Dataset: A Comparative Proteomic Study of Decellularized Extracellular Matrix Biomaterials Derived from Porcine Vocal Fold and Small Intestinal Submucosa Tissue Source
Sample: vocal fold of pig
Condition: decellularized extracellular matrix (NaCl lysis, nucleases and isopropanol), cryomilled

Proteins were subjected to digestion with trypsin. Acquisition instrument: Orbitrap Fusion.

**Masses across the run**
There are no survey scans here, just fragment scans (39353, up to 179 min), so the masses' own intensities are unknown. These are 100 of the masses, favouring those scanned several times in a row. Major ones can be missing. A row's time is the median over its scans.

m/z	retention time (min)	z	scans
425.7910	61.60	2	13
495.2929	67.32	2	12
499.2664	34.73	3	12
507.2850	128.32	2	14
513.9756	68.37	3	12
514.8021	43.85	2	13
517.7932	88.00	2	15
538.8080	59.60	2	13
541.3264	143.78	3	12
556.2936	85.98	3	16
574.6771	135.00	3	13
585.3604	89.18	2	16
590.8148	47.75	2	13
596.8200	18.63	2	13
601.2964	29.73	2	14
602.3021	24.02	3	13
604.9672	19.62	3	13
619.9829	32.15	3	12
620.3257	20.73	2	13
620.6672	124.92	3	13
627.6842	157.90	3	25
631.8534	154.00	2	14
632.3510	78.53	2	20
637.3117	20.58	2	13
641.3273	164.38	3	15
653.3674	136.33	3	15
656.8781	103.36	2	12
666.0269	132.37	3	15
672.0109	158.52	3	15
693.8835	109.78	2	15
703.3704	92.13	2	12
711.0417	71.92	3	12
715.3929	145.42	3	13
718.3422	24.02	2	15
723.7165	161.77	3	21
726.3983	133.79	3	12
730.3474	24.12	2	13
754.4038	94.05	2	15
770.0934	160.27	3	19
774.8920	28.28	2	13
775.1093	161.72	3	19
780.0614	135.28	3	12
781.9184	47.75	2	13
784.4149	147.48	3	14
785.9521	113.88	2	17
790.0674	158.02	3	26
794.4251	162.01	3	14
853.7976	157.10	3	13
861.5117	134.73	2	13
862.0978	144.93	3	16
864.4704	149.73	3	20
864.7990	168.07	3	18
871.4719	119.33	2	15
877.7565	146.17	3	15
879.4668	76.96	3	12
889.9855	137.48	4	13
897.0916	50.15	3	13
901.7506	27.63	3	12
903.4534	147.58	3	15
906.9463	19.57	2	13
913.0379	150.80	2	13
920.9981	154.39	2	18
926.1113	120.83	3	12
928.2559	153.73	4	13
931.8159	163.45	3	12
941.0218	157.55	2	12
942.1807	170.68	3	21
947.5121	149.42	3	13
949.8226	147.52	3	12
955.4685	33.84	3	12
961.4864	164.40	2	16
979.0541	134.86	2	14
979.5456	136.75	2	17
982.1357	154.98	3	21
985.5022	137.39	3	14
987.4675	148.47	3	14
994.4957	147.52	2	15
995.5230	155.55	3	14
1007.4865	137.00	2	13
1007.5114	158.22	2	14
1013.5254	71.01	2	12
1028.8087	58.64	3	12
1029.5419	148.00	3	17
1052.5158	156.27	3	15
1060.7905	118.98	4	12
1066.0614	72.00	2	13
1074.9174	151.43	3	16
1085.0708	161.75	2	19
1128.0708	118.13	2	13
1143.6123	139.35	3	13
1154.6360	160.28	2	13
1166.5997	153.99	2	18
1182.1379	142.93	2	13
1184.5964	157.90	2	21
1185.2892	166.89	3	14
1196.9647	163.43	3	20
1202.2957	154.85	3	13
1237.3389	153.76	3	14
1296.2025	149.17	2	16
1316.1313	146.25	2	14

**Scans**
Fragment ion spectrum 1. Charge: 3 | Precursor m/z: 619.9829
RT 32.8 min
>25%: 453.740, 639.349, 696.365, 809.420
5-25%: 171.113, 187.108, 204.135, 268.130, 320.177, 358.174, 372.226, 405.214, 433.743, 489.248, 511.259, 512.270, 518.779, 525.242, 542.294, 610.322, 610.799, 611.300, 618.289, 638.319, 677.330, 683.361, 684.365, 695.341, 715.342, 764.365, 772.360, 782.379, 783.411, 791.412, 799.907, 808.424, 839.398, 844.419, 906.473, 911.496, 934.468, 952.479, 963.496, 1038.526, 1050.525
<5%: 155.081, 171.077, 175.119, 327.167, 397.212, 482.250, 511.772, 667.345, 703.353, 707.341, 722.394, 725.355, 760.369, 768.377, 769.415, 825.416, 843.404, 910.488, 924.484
Suggested sequence: IGP(ox)P(ox)GPSGISGPP(ox)GPP(ox)GPAGK
ID confidence: tentative
Other contenders: IGPP(ox)GP(ox)SGISGPP(ox)GPP(ox)GPAGK [doubtful]
Annotated peaks under the best match:
y9: 809.420
y10^2: 453.740
y7: 639.349
y8: 696.365
b8: 695.341
y10: 906.473
b11: 952.479
y6: 542.294
y12: 1050.525
b11-H2O: 934.468
b7: 638.319
b9: 808.424
y11: 963.496
b8-H2O: 677.330
y9^2: 405.214
y7^2: 320.177
a7: 610.322
y2-NH3: 187.108
y2: 204.135
int(P(ox)GP): 268.130
y4: 372.226
b2: 171.113
y19^2: 844.419
y11^2: 482.250
int(GP(ox)): 171.077
a11: 924.484
b4: 397.212
int(GP): 155.081
a8: 667.345

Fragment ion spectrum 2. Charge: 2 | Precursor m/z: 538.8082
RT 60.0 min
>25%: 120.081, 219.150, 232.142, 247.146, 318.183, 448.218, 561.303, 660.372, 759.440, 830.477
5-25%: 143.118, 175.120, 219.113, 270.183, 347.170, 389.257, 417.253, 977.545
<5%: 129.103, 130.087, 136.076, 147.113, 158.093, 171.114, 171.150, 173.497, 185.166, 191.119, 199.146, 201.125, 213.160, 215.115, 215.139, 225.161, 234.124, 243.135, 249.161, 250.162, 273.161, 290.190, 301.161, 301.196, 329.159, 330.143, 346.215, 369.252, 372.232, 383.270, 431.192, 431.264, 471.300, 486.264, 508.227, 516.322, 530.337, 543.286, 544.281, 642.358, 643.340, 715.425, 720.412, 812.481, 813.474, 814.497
Suggested sequence: VFAVVITDGR
ID confidence: confident
Annotated peaks:
y6: 660.372
y8: 830.477
a2: 219.150
b3: 318.183
y2: 232.142
b2: 247.146
y5: 561.303
y7: 759.440
immonium F: 120.081
y4: 448.218
b4: 417.253
a4: 389.257
y3: 347.170
int(AV-CO): 143.118
y9: 977.545
int(FA): 219.113
int(AVV): 270.183
y1: 175.120
int(AV): 171.114
y4-NH3: 431.192
int(VV): 199.146
int(VV-CO): 171.150
int(VI-CO): 185.166
int(FA-CO): 191.119
y3-H2O: 329.159
b5: 516.322
y3-NH3: 330.143
int(VI): 213.160
y6-H2O: 642.358
y5-NH3: 544.281
y1-NH3: 158.093
y2-NH3: 215.115
int(AVVI): 383.270
int(IT): 215.139
y6-NH3: 643.340
a3: 290.190

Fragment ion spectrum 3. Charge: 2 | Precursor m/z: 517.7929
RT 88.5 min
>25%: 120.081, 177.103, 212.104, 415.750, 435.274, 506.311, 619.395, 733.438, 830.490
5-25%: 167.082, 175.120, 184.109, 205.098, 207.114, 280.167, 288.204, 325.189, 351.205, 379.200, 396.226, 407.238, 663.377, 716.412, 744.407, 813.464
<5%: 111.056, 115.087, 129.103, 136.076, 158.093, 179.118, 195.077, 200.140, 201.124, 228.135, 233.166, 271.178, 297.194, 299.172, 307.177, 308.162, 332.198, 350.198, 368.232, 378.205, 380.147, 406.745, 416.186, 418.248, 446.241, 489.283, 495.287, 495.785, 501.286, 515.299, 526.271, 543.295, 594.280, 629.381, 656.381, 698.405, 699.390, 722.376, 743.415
Suggested sequence: GFPNLAFIR
ID confidence: confident
Annotated peaks:
y7: 830.490
y6: 733.438
y5: 619.395
y4: 506.311
a2: 177.103
y7^2: 415.750
int(PN): 212.104
y3: 435.274
immonium F: 120.081
int(PNL): 325.189
y1: 175.120
y7-NH3^2: 407.238
y6-NH3: 716.412
y2: 288.204
int(PN-CO): 184.109
b2: 205.098
y7-NH3: 813.464
int(PNLA): 396.226
y2-NH3: 271.178
int(PNLAF): 543.295
y3-NH3: 418.248
int(NL): 228.135
int(NL-CO): 200.140
y8^2: 489.283
y1-NH3: 158.093
int(NLA): 299.172
int(PNLAFI): 656.381
int(NLAF): 446.241
int(LAF): 332.198

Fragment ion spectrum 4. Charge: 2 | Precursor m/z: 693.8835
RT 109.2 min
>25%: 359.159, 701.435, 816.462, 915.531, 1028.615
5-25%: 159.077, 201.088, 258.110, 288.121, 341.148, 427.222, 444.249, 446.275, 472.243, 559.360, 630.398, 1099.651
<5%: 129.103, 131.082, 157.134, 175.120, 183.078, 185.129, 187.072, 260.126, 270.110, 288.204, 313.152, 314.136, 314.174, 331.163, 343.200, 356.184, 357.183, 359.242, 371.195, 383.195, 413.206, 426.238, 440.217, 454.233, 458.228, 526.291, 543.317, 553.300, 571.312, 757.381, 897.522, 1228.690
Suggested sequence: TGEAIVDAALSALR
ID confidence: confident
Annotated peaks:
y9: 915.531
y8: 816.462
b4: 359.159
y10: 1028.615
y7: 701.435
b3: 288.121
y11: 1099.651
y6: 630.398
a5: 444.249
b5: 472.243
b2: 159.077
int(EA): 201.088
y5: 559.360
int(GEA): 258.110
y4: 446.275
b4-H2O: 341.148
b5-H2O: 454.233
y1: 175.120
y3: 359.242
int(GE): 187.072
b3-H2O: 270.110
int(GEAI): 371.195
a2: 131.082
b6: 571.312
int(AI-CO): 157.134
b6-H2O: 553.300
a4: 331.163
int(AALS): 343.200
a6: 543.317
y9-H2O: 897.522
a3: 260.126
y12: 1228.690
int(AI): 185.129
int(EAI): 314.174
int(EA-H2O): 183.078
y2: 288.204
b8: 757.381

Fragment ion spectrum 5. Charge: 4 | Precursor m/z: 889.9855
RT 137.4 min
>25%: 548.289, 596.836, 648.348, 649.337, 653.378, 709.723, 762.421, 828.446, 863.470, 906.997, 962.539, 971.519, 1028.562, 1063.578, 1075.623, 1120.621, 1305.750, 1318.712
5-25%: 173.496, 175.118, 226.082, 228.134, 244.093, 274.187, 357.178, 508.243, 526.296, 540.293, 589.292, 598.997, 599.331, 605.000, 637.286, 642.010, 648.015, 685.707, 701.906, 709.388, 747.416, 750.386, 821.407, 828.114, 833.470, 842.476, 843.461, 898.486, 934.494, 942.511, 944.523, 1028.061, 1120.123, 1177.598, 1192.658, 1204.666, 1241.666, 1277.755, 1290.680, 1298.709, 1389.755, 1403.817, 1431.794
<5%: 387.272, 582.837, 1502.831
Suggested sequence: VNTFRPQVHLLPPPSEELALNELVTLTC(cm)LVR
ID confidence: confident
Annotated peaks:
b17^2: 971.519
y7: 863.470
b11: 1305.750
y8: 962.539
y5: 649.337
y9: 1075.623
b11^2: 653.378
b19^2: 1063.578
y6: 762.421
b22^3 13C: 828.446
b16^2: 906.997
b10^2: 596.836
b18^2 13C: 1028.562
b20^2 13C: 1120.621
y11: 1318.712
b19^3 13C: 709.723
y4: 548.289
b17^3 13C: 648.348
b22^3: 828.114
y10: 1204.666
b18^2: 1028.061
int(PPPSEE): 637.286
b9^2: 540.293
b17^3: 648.015
b18^3: 685.707
b22^2: 1241.666
b19^3: 709.388
b20^2: 1120.123
int(NE): 244.093
b12^2: 701.906
b15^2: 842.476
b15-H2O^2: 833.470
int(LNE): 357.178
y12: 1431.794
y1: 175.118
b10: 1192.658
y2: 274.187
a11: 1277.755
b25-NH3^2: 1389.755
b16-NH3^2: 898.486
int(NE-H2O): 226.082
int(QV): 228.134
y8-H2O: 944.523
b16^3: 605.000
int(PPPSE): 508.243
b8: 942.511
y13: 1502.831
y3: 387.272

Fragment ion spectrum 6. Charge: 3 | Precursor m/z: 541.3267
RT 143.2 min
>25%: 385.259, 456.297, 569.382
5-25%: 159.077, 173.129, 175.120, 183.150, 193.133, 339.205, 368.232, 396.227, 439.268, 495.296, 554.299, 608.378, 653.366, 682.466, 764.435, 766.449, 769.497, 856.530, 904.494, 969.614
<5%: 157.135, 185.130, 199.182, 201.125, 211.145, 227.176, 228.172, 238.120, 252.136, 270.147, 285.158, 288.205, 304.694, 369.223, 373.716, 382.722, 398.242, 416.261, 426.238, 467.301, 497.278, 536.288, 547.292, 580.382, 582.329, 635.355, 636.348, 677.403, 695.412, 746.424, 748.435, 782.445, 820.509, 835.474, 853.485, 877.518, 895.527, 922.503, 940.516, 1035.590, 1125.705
Suggested sequence: ASPLQGVLSSLLAPLR
ID confidence: confident
Annotated peaks:
y5: 569.382
y4: 456.297
y3: 385.259
y8: 856.530
int(PLQ): 339.205
y6: 682.466
y7: 769.497
int(PLQGV): 495.296
b7: 653.366
y1: 175.120
y3-NH3: 368.232
y9: 969.614
int(PLQGVL): 608.378
b8: 766.449
int(PL-CO): 183.150
y3^2: 193.133
b6: 554.299
int(PLQG): 396.227
b2: 159.077
int(LS-CO): 173.129
y4-NH3: 439.268
b7-H2O: 635.355
b10-H2O: 922.503
int(PL): 211.145
y11: 1125.705
b5: 497.278
b8-H2O: 748.435
int(QGV): 285.158
b10: 940.516
int(SPLQ): 426.238
b11-H2O: 1035.590
b9-H2O: 835.474
int(LS): 201.125
int(LA-CO): 157.135
b3-H2O: 238.120
int(LL-CO): 199.182
y2: 288.205
int(LA): 185.130
b9: 853.485
int(LQGV): 398.242
b6-H2O: 536.288
int(LL): 227.176

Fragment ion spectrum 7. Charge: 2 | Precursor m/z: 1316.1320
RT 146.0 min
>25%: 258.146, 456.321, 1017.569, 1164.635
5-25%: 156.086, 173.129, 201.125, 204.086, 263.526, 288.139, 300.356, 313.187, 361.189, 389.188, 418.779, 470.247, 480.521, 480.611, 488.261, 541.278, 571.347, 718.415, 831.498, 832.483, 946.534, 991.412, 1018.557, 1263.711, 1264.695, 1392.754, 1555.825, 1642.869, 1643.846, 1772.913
Suggested sequence: TVGMVAGDEESYEVFADLFDPVIK
ID confidence: confident
Annotated peaks:
y4: 456.321
y10: 1164.635
b3: 258.146
y9: 1017.569
b5-H2O: 470.247
y12: 1392.754
y11: 1263.711
y5: 571.347
y7: 831.498
b4: 389.188
y8: 946.534
y6: 718.415
y13: 1555.825
b5: 488.261
a2: 173.129
y14: 1642.869
b6-H2O: 541.278
b2: 201.125
int(VGM): 288.139

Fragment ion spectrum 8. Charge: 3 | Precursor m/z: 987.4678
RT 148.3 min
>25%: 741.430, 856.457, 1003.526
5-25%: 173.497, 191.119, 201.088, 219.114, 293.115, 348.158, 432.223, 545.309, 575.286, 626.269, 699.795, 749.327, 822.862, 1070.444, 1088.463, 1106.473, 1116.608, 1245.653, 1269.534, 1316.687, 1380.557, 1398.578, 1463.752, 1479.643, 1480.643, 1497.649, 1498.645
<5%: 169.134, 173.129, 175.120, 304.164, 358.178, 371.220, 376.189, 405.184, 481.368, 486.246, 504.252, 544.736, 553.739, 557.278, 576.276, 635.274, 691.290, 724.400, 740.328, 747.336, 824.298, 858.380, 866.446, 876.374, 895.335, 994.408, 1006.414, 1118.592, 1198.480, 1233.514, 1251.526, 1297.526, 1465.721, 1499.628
Suggested sequence: TVGM(ox)VAGDEETYEVFAELFDPVIQER
ID confidence: confident
Annotated peaks:
y6: 741.430
y8: 1003.526
y7: 856.457
y9: 1116.608
b13: 1398.578
y10: 1245.653
b11-H2O: 1088.463
y11: 1316.687
y3: 432.223
int(FAE): 348.158
b11: 1106.473
b14 13C: 1498.645
b14: 1497.649
y4: 545.309
y12: 1463.752
int(FA): 219.114
int(YE): 293.115
b13-H2O: 1380.557
b14-H2O 13C: 1480.643
b6: 575.286
int(AE): 201.088
b12: 1269.534
b14-H2O: 1479.643
int(FA-CO): 191.119
b6-H2O: 557.278
y1: 175.120
b5: 504.252
b9: 876.374
b8: 747.336
y2: 304.164
b4: 405.184
b12-H2O: 1251.526
y6^2: 371.220
b9-H2O: 858.380
int(EVF): 376.189
a2: 173.129
y6-NH3: 724.400
b5-H2O: 486.246
int(EVF-H2O): 358.178

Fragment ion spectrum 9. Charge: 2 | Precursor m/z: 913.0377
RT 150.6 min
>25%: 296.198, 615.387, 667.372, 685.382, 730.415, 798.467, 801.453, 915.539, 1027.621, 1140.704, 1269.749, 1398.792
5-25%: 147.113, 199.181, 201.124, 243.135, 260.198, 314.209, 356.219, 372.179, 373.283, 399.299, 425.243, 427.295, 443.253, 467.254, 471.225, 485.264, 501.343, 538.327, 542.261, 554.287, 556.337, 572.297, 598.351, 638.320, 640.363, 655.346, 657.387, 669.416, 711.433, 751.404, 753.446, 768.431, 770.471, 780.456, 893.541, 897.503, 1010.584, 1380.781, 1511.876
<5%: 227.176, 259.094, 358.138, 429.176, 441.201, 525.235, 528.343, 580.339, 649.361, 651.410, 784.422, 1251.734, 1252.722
Suggested sequence: LSLLEELILADNQLLK
ID confidence: confident
Annotated peaks:
y7: 801.453
y9: 1027.621
b3-H2O: 296.198
y6: 730.415
y10: 1140.704
y12: 1398.792
y11: 1269.749
b6-H2O: 667.372
b7: 798.467
b6: 685.382
y5: 615.387
b7-H2O: 780.456
int(LEE): 372.179
int(LLEE): 485.264
b3: 314.209
y13: 1511.876
int(SLLE): 443.253
int(LE): 243.135
b5-H2O: 538.327
b5: 556.337
b8-H2O: 893.541
y2: 260.198
b4: 427.295
y3: 373.283
a7: 770.471
a4: 399.299
b2: 201.124
y8-NH3: 897.503
y1: 147.113
a6: 657.387
int(LLE): 356.219
y4: 501.343
y12-H2O: 1380.781
int(LL-CO): 199.181
int(DNQL): 471.225
int(LL): 227.176
int(ADNQ): 429.176
int(EE): 259.094
y7-NH3: 784.422
y11-NH3: 1252.722
y11-H2O: 1251.734
a5: 528.343
int(DNQ): 358.138

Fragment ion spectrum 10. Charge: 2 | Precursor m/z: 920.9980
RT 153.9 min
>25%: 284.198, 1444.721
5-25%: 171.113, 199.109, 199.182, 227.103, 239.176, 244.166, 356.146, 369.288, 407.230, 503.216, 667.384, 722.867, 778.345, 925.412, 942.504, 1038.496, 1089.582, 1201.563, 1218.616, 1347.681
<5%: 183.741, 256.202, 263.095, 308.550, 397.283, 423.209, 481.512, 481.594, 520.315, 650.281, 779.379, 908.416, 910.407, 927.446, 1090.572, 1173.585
Suggested sequence: LGLIPEEFFQFLYPK
ID confidence: confident
Annotated peaks:
y11: 1444.721
b3: 284.198
y11^2: 722.867
a4: 369.288
y2: 244.166
y3: 407.230
y8: 1089.582
y9: 1218.616
y7: 942.504
int(PEEFFQ): 778.345
int(PE): 227.103
y10: 1347.681
int(PEE): 356.146
int(PEEF): 503.216
int(PE-CO): 199.109
b2: 171.113
y5: 667.384
b4: 397.283
a3: 256.202
y4: 520.315
int(PEEFF): 650.281

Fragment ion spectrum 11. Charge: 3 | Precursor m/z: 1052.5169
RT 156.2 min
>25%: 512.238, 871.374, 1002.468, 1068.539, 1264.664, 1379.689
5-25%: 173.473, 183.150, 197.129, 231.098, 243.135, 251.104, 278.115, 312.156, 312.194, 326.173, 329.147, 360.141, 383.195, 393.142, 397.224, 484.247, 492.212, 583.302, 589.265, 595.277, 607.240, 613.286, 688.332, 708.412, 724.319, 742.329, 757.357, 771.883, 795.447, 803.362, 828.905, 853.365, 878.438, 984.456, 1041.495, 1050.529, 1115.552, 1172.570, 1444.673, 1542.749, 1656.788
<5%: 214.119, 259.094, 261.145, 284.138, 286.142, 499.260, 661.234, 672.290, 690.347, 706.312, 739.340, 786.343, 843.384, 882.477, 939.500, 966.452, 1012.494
Suggested sequence: TPIPWLSSGEPVDYNVDIGIPLDGETEEL
ID confidence: confident
Annotated peaks:
y9: 1002.468
b10: 1068.539
b13: 1379.689
int(PLDGE): 512.238
b12: 1264.664
y2-H2O: 243.135
int(PVD): 312.156
b6: 708.412
int(EPV): 326.173
int(PVDYN): 589.265
y9-H2O: 984.456
b14: 1542.749
int(PLDGET): 613.286
b3: 312.194
int(VDYN): 492.212
b10-H2O: 1050.529
int(DYN): 393.142
y11: 1172.570
int(NVD): 329.147
int(YN): 278.115
y10: 1115.552
int(PVDYNV): 688.332
b7: 795.447
int(PV): 197.129
int(ETE): 360.141
b15: 1656.788
int(ET): 231.098
int(GEPV): 383.195
int(IPW): 397.224
y2: 261.145
int(NV): 214.119
b8: 882.477
b9: 939.500
int(EE): 259.094
int(PW): 284.138
int(DIG): 286.142

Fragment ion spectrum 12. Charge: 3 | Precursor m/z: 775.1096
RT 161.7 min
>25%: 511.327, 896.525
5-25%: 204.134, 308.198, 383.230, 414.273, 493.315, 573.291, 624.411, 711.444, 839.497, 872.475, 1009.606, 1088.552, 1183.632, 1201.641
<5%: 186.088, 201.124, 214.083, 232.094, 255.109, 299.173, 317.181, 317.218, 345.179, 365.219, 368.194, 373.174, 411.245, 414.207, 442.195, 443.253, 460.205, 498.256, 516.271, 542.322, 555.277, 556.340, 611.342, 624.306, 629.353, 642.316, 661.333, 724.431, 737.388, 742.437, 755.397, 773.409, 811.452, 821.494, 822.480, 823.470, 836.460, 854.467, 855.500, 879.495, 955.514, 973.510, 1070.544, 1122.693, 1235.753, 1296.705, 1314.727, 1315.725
Suggested sequence: SSGLDLSLVTDLLLGQSLPPLGK
ID confidence: confident
Annotated peaks:
y5: 511.327
y9: 896.525
y7: 711.444
y4: 414.273
b11: 1088.552
y10: 1009.606
y6: 624.411
b12: 1201.641
y2: 204.134
y8: 839.497
b9: 872.475
int(LPP): 308.198
b6: 573.291
b12-H2O: 1183.632
b8: 773.409
b11-H2O: 1070.544
b13 13C: 1315.725
b13: 1314.727
b5: 460.205
y11: 1122.693
b8-H2O: 755.397
a4: 317.181
b3-H2O: 214.083
b7-H2O: 642.316
b9-H2O: 854.467
b13-H2O: 1296.705
y8-NH3: 822.480
b5-H2O: 442.195
y8-H2O^2: 411.245
int(TDLL): 443.253
b6-H2O: 555.277
y9-NH3: 879.495
int(LS): 201.124
int(PPLG): 365.219
int(GQ): 186.088
b3: 232.094
int(LGQ): 299.173
b10-H2O: 955.514
y8-H2O: 821.494
b4: 345.179
y3: 317.218
int(SGLD): 373.174

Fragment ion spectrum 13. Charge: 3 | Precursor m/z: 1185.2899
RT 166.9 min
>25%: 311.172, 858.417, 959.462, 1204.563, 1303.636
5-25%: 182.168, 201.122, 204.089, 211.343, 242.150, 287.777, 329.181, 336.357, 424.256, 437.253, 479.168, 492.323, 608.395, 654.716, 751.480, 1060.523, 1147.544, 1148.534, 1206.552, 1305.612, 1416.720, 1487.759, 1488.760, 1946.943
Suggested sequence: IQSIPLVIGQFLEAVDQNTAIVGSTTGSNYYVR
ID confidence: fairly confident
Annotated peaks:
y11: 1204.563
y12: 1303.636
b3-H2O: 311.172
y7: 858.417
y8: 959.462
y13: 1416.720
y10: 1147.544
b3: 329.181
b4-H2O: 424.256
b2: 242.150
y14 13C: 1488.760
y14: 1487.759
b7: 751.480
y9: 1060.523
y3: 437.253

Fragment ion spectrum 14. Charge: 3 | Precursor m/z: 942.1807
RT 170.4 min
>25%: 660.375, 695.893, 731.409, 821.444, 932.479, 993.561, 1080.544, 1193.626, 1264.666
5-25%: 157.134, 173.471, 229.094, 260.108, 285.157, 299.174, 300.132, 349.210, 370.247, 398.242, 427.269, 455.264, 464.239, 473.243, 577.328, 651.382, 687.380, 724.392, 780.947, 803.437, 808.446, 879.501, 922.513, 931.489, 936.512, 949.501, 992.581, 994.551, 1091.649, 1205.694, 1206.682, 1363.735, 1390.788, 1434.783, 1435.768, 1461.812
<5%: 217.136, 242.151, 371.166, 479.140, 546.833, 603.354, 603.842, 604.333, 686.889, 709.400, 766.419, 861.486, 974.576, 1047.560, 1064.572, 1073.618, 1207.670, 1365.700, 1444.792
Suggested sequence: ALGGVGPVDLLVNNAAVALMQPFLDTTK
ID confidence: confident
Annotated peaks:
y7: 821.444
y9: 1080.544
y11: 1264.666
y8-NH3: 932.479
y10: 1193.626
b12: 1091.649
b11: 992.581
y8: 949.501
y12: 1363.735
b5: 398.242
y4: 464.239
y13: 1434.783
a5: 370.247
b10: 879.501
y8-H2O: 931.489
int(PFLD): 473.243
b13: 1205.694
y5: 577.328
b8: 651.382
b16: 1461.812
int(NN): 229.094
b6: 455.264
precursor-NH3^3: 936.512
a6: 427.269
y3: 349.210
y7-H2O: 803.437
int(MQ): 260.108
a2: 157.134
int(NNA): 300.132
y6: 724.392
b15: 1390.788
b4: 299.174
b9: 766.419
b10-H2O: 861.486
int(NNAA): 371.166
b16-NH3: 1444.792
b3: 242.151
b11-H2O: 974.576

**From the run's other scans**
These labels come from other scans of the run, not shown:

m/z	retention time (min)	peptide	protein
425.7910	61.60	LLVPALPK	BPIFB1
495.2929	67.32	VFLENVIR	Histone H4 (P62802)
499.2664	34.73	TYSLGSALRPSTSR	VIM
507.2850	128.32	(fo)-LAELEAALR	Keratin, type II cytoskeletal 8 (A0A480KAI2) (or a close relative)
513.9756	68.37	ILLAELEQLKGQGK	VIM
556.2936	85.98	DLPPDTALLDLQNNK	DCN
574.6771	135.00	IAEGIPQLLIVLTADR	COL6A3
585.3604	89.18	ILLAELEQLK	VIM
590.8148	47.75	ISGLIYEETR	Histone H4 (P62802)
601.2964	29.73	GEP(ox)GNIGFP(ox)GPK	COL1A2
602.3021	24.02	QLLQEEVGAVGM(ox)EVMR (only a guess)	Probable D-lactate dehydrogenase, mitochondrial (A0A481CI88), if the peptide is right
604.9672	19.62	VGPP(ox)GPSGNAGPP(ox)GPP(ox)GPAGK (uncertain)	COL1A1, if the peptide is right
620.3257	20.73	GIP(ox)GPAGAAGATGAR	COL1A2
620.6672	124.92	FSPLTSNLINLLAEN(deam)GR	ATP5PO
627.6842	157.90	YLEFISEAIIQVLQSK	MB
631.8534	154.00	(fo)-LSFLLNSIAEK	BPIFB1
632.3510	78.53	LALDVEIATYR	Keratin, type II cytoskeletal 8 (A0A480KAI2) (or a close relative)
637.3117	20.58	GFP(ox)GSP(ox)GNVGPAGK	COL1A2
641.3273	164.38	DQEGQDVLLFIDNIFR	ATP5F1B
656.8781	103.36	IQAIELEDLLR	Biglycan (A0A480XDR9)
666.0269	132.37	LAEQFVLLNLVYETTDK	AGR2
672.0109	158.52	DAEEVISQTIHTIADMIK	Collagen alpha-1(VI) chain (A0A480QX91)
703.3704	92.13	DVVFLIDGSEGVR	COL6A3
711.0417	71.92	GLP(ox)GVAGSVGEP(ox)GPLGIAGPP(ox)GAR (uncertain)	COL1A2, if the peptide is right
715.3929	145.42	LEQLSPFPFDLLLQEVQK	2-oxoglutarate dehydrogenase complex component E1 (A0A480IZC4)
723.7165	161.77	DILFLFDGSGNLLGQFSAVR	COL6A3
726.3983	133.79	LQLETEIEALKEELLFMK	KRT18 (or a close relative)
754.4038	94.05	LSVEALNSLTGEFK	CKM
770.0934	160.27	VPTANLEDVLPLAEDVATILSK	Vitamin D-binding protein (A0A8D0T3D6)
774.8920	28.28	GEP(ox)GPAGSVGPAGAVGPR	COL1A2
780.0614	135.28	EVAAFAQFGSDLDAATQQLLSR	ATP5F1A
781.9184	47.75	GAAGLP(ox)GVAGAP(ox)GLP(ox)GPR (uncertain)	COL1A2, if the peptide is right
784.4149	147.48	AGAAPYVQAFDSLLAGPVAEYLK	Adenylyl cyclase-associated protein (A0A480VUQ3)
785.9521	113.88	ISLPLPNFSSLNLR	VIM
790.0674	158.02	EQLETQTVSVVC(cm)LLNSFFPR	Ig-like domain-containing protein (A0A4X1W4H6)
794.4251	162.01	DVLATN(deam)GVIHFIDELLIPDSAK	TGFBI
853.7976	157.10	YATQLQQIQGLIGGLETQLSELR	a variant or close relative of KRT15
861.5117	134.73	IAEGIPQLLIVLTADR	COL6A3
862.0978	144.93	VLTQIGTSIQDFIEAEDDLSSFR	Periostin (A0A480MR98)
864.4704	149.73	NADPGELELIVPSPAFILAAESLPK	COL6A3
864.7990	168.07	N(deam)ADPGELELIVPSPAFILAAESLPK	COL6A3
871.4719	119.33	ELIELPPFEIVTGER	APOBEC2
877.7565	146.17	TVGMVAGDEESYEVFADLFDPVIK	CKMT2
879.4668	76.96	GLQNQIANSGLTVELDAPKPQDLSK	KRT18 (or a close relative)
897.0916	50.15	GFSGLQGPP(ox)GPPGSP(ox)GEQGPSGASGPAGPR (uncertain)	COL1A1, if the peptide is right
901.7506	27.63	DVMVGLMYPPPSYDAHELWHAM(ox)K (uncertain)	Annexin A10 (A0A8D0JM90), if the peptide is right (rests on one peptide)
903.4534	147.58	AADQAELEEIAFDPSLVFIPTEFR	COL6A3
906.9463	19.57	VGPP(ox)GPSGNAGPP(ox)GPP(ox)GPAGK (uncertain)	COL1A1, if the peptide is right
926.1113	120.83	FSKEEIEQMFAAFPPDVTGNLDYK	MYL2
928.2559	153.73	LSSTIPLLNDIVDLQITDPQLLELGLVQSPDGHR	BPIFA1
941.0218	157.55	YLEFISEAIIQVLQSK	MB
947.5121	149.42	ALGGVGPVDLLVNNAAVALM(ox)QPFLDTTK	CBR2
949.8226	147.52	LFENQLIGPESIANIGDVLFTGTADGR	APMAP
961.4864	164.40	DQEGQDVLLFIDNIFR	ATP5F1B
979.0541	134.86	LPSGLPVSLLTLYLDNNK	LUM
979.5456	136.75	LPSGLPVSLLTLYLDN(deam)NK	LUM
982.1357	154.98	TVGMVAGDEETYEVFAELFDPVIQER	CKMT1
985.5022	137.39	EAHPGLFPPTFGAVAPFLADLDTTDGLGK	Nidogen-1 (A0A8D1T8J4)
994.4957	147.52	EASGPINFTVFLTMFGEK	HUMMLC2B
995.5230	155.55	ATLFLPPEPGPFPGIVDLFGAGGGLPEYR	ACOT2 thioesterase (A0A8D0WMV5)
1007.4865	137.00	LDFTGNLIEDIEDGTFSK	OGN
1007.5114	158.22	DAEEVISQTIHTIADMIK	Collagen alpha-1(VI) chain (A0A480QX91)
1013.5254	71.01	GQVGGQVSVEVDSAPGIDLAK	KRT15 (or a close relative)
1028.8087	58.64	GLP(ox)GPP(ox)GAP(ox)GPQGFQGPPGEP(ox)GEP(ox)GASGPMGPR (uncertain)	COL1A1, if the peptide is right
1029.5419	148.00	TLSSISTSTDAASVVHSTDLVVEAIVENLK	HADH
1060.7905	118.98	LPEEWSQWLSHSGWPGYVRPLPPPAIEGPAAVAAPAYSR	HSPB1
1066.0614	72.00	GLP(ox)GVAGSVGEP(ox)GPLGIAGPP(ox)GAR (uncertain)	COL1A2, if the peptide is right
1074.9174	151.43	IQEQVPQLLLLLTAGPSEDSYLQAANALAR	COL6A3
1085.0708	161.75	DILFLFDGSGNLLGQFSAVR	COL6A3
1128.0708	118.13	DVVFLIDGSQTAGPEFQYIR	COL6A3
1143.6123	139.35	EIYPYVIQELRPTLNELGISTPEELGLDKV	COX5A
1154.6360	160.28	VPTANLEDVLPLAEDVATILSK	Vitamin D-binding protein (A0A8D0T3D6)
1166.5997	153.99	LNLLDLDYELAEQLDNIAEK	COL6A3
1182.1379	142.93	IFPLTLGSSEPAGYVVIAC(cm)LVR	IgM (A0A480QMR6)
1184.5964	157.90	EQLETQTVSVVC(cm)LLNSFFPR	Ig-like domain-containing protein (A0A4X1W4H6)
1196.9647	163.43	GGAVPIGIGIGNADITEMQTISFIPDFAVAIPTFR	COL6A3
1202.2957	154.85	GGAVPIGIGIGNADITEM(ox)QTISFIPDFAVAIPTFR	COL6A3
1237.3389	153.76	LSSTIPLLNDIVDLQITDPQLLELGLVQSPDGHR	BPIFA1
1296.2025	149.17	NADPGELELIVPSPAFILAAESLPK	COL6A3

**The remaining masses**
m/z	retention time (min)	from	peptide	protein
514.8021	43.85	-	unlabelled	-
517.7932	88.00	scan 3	GFPNLAFIR	PRELP
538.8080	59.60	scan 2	VFAVVITDGR	Collagen alpha-2(VI) chain (A0A480W6C8)
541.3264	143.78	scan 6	ASPLQGVLSSLLAPLR	COL6A3
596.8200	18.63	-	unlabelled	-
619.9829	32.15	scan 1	IGP(ox)P(ox)GPSGISGPP(ox)GPP(ox)GPAGK (only a guess)	COL1A2, if the peptide is right
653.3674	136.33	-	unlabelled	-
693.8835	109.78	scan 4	TGEAIVDAALSALR	Protein disulfide-isomerase A6 (A0A8D0U8C8)
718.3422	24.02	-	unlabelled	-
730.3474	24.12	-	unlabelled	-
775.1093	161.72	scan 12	SSGLDLSLVTDLLLGQSLPPLGK	BPIFB5
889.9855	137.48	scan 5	VNTFRPQVHLLPPPSEELALNELVTLTC(cm)LVR	IgM (A0A480QMR6)
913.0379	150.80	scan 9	LSLLEELILADNQLLK	OGN
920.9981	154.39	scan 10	LGLIPEEFFQFLYPK	ATP synthase subunit b (A0A4X1TA12)
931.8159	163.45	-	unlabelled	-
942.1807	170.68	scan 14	ALGGVGPVDLLVNNAAVALMQPFLDTTK	CBR2
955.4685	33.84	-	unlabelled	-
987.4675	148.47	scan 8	TVGM(ox)VAGDEETYEVFAELFDPVIQER	CKMT1
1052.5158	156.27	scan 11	TPIPWLSSGEPVDYNVDIGIPLDGETEEL	MYOZ1
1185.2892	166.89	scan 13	IQSIPLVIGQFLEAVDQNTAIVGSTTGSNYYVR	PSMC4
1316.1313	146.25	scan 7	TVGMVAGDEESYEVFADLFDPVIK	CKMT2

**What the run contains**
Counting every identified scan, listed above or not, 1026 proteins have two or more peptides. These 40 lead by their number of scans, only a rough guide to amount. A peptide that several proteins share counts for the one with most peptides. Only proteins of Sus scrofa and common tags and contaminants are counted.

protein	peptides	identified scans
Collagen alpha-3(VI) chain (COL6A3, A0A8D1N6W3)	152	1373
BPI fold containing family B member 1 (BPIFB1, A0A8D1KXC5)	33	944
Actin, alpha skeletal muscle (ACTA1, P68137)	43	749
Myosin-1 (MYH1, Q9TV61)	155	745
Vimentin (VIM, P02543)	57	716
Collagen type I alpha 1 chain (COL1A1, A0A8D1NJM6)	40	515
Collagen type I alpha 2 chain (COL1A2, A0A8W4FM91)	44	445
Collagen alpha-1(VI) chain (A0A480QX91)	38	344
Keratin, type II cytoskeletal 8 (A0A480KAI2)	47	322
Collagen alpha-1(XIV) chain (A0A480NIR7)	64	306
Myosin-7 (MYH7, P79293)	80	297
HUMMLC2B (HUMMLC2B, A1XQT5)	24	286
Creatine kinase M-type (CKM, Q5XLD3)	31	284
Keratin 18 (KRT18, A0A4X1WBK2)	37	271
Keratin 19 (KRT19, A0A8D1DHP1)	38	263
Collagen alpha-2(VI) chain (A0A480W6C8)	29	262
ATP synthase subunit beta (ATP5F1B, K7GLT8)	28	259
Mimecan (OGN, A0A8D0X3E2)	17	250
Tubulin beta chain (TUBB, Q767L7)	40	239
Keratin, type I cytoskeletal 19 (KRT15, A0A8D1UZC1)	35	224
Prelamin-A/C (LMNA, Q3ZD69)	46	215
Nebulin isoform 3 (A0A481BBQ7)	125	213
Collagen type III alpha 1 chain (COL3A1, A0A8D2BLC3)	32	212
Desmin (DES, P02540)	29	209
MYL2 (MYL2, Q8MHY0)	18	201
Myosin light chain 1/3, skeletal muscle isoform (A0A8D0QDI6)	21	200
Decorin (DCN, Q9XSD9)	18	196
F-actin cross-linking protein (ACTN2, F1RHL9)	51	192
Alpha-crystallin B chain (CRYAB, Q7M2W6)	14	177
Endoplasmin (HSP90B1, Q29092)	47	176
Albumin (ALB, P08835)	36	176
Filamin-A isoform 2 (A0A286ZNR2)	75	168
Myosin-11 (A0A480PTG0)	75	168
Proline and arginine rich end leucine rich repeat protein (PRELP, A0A8D0N186)	19	167
Collagen alpha-1(XII) chain (COL12A1, A0A8D1QHX8)	51	157
Keratin, type II cytoskeletal 5 (A0A4X1WBQ8)	42	155
IgM (A0A480QMR6)	18	147
Lumican (LUM, A0A8D1H059)	15	144
Sarcalumenin (SRL, F1RK48)	25	140
Biglycan (A0A480XDR9)	14	140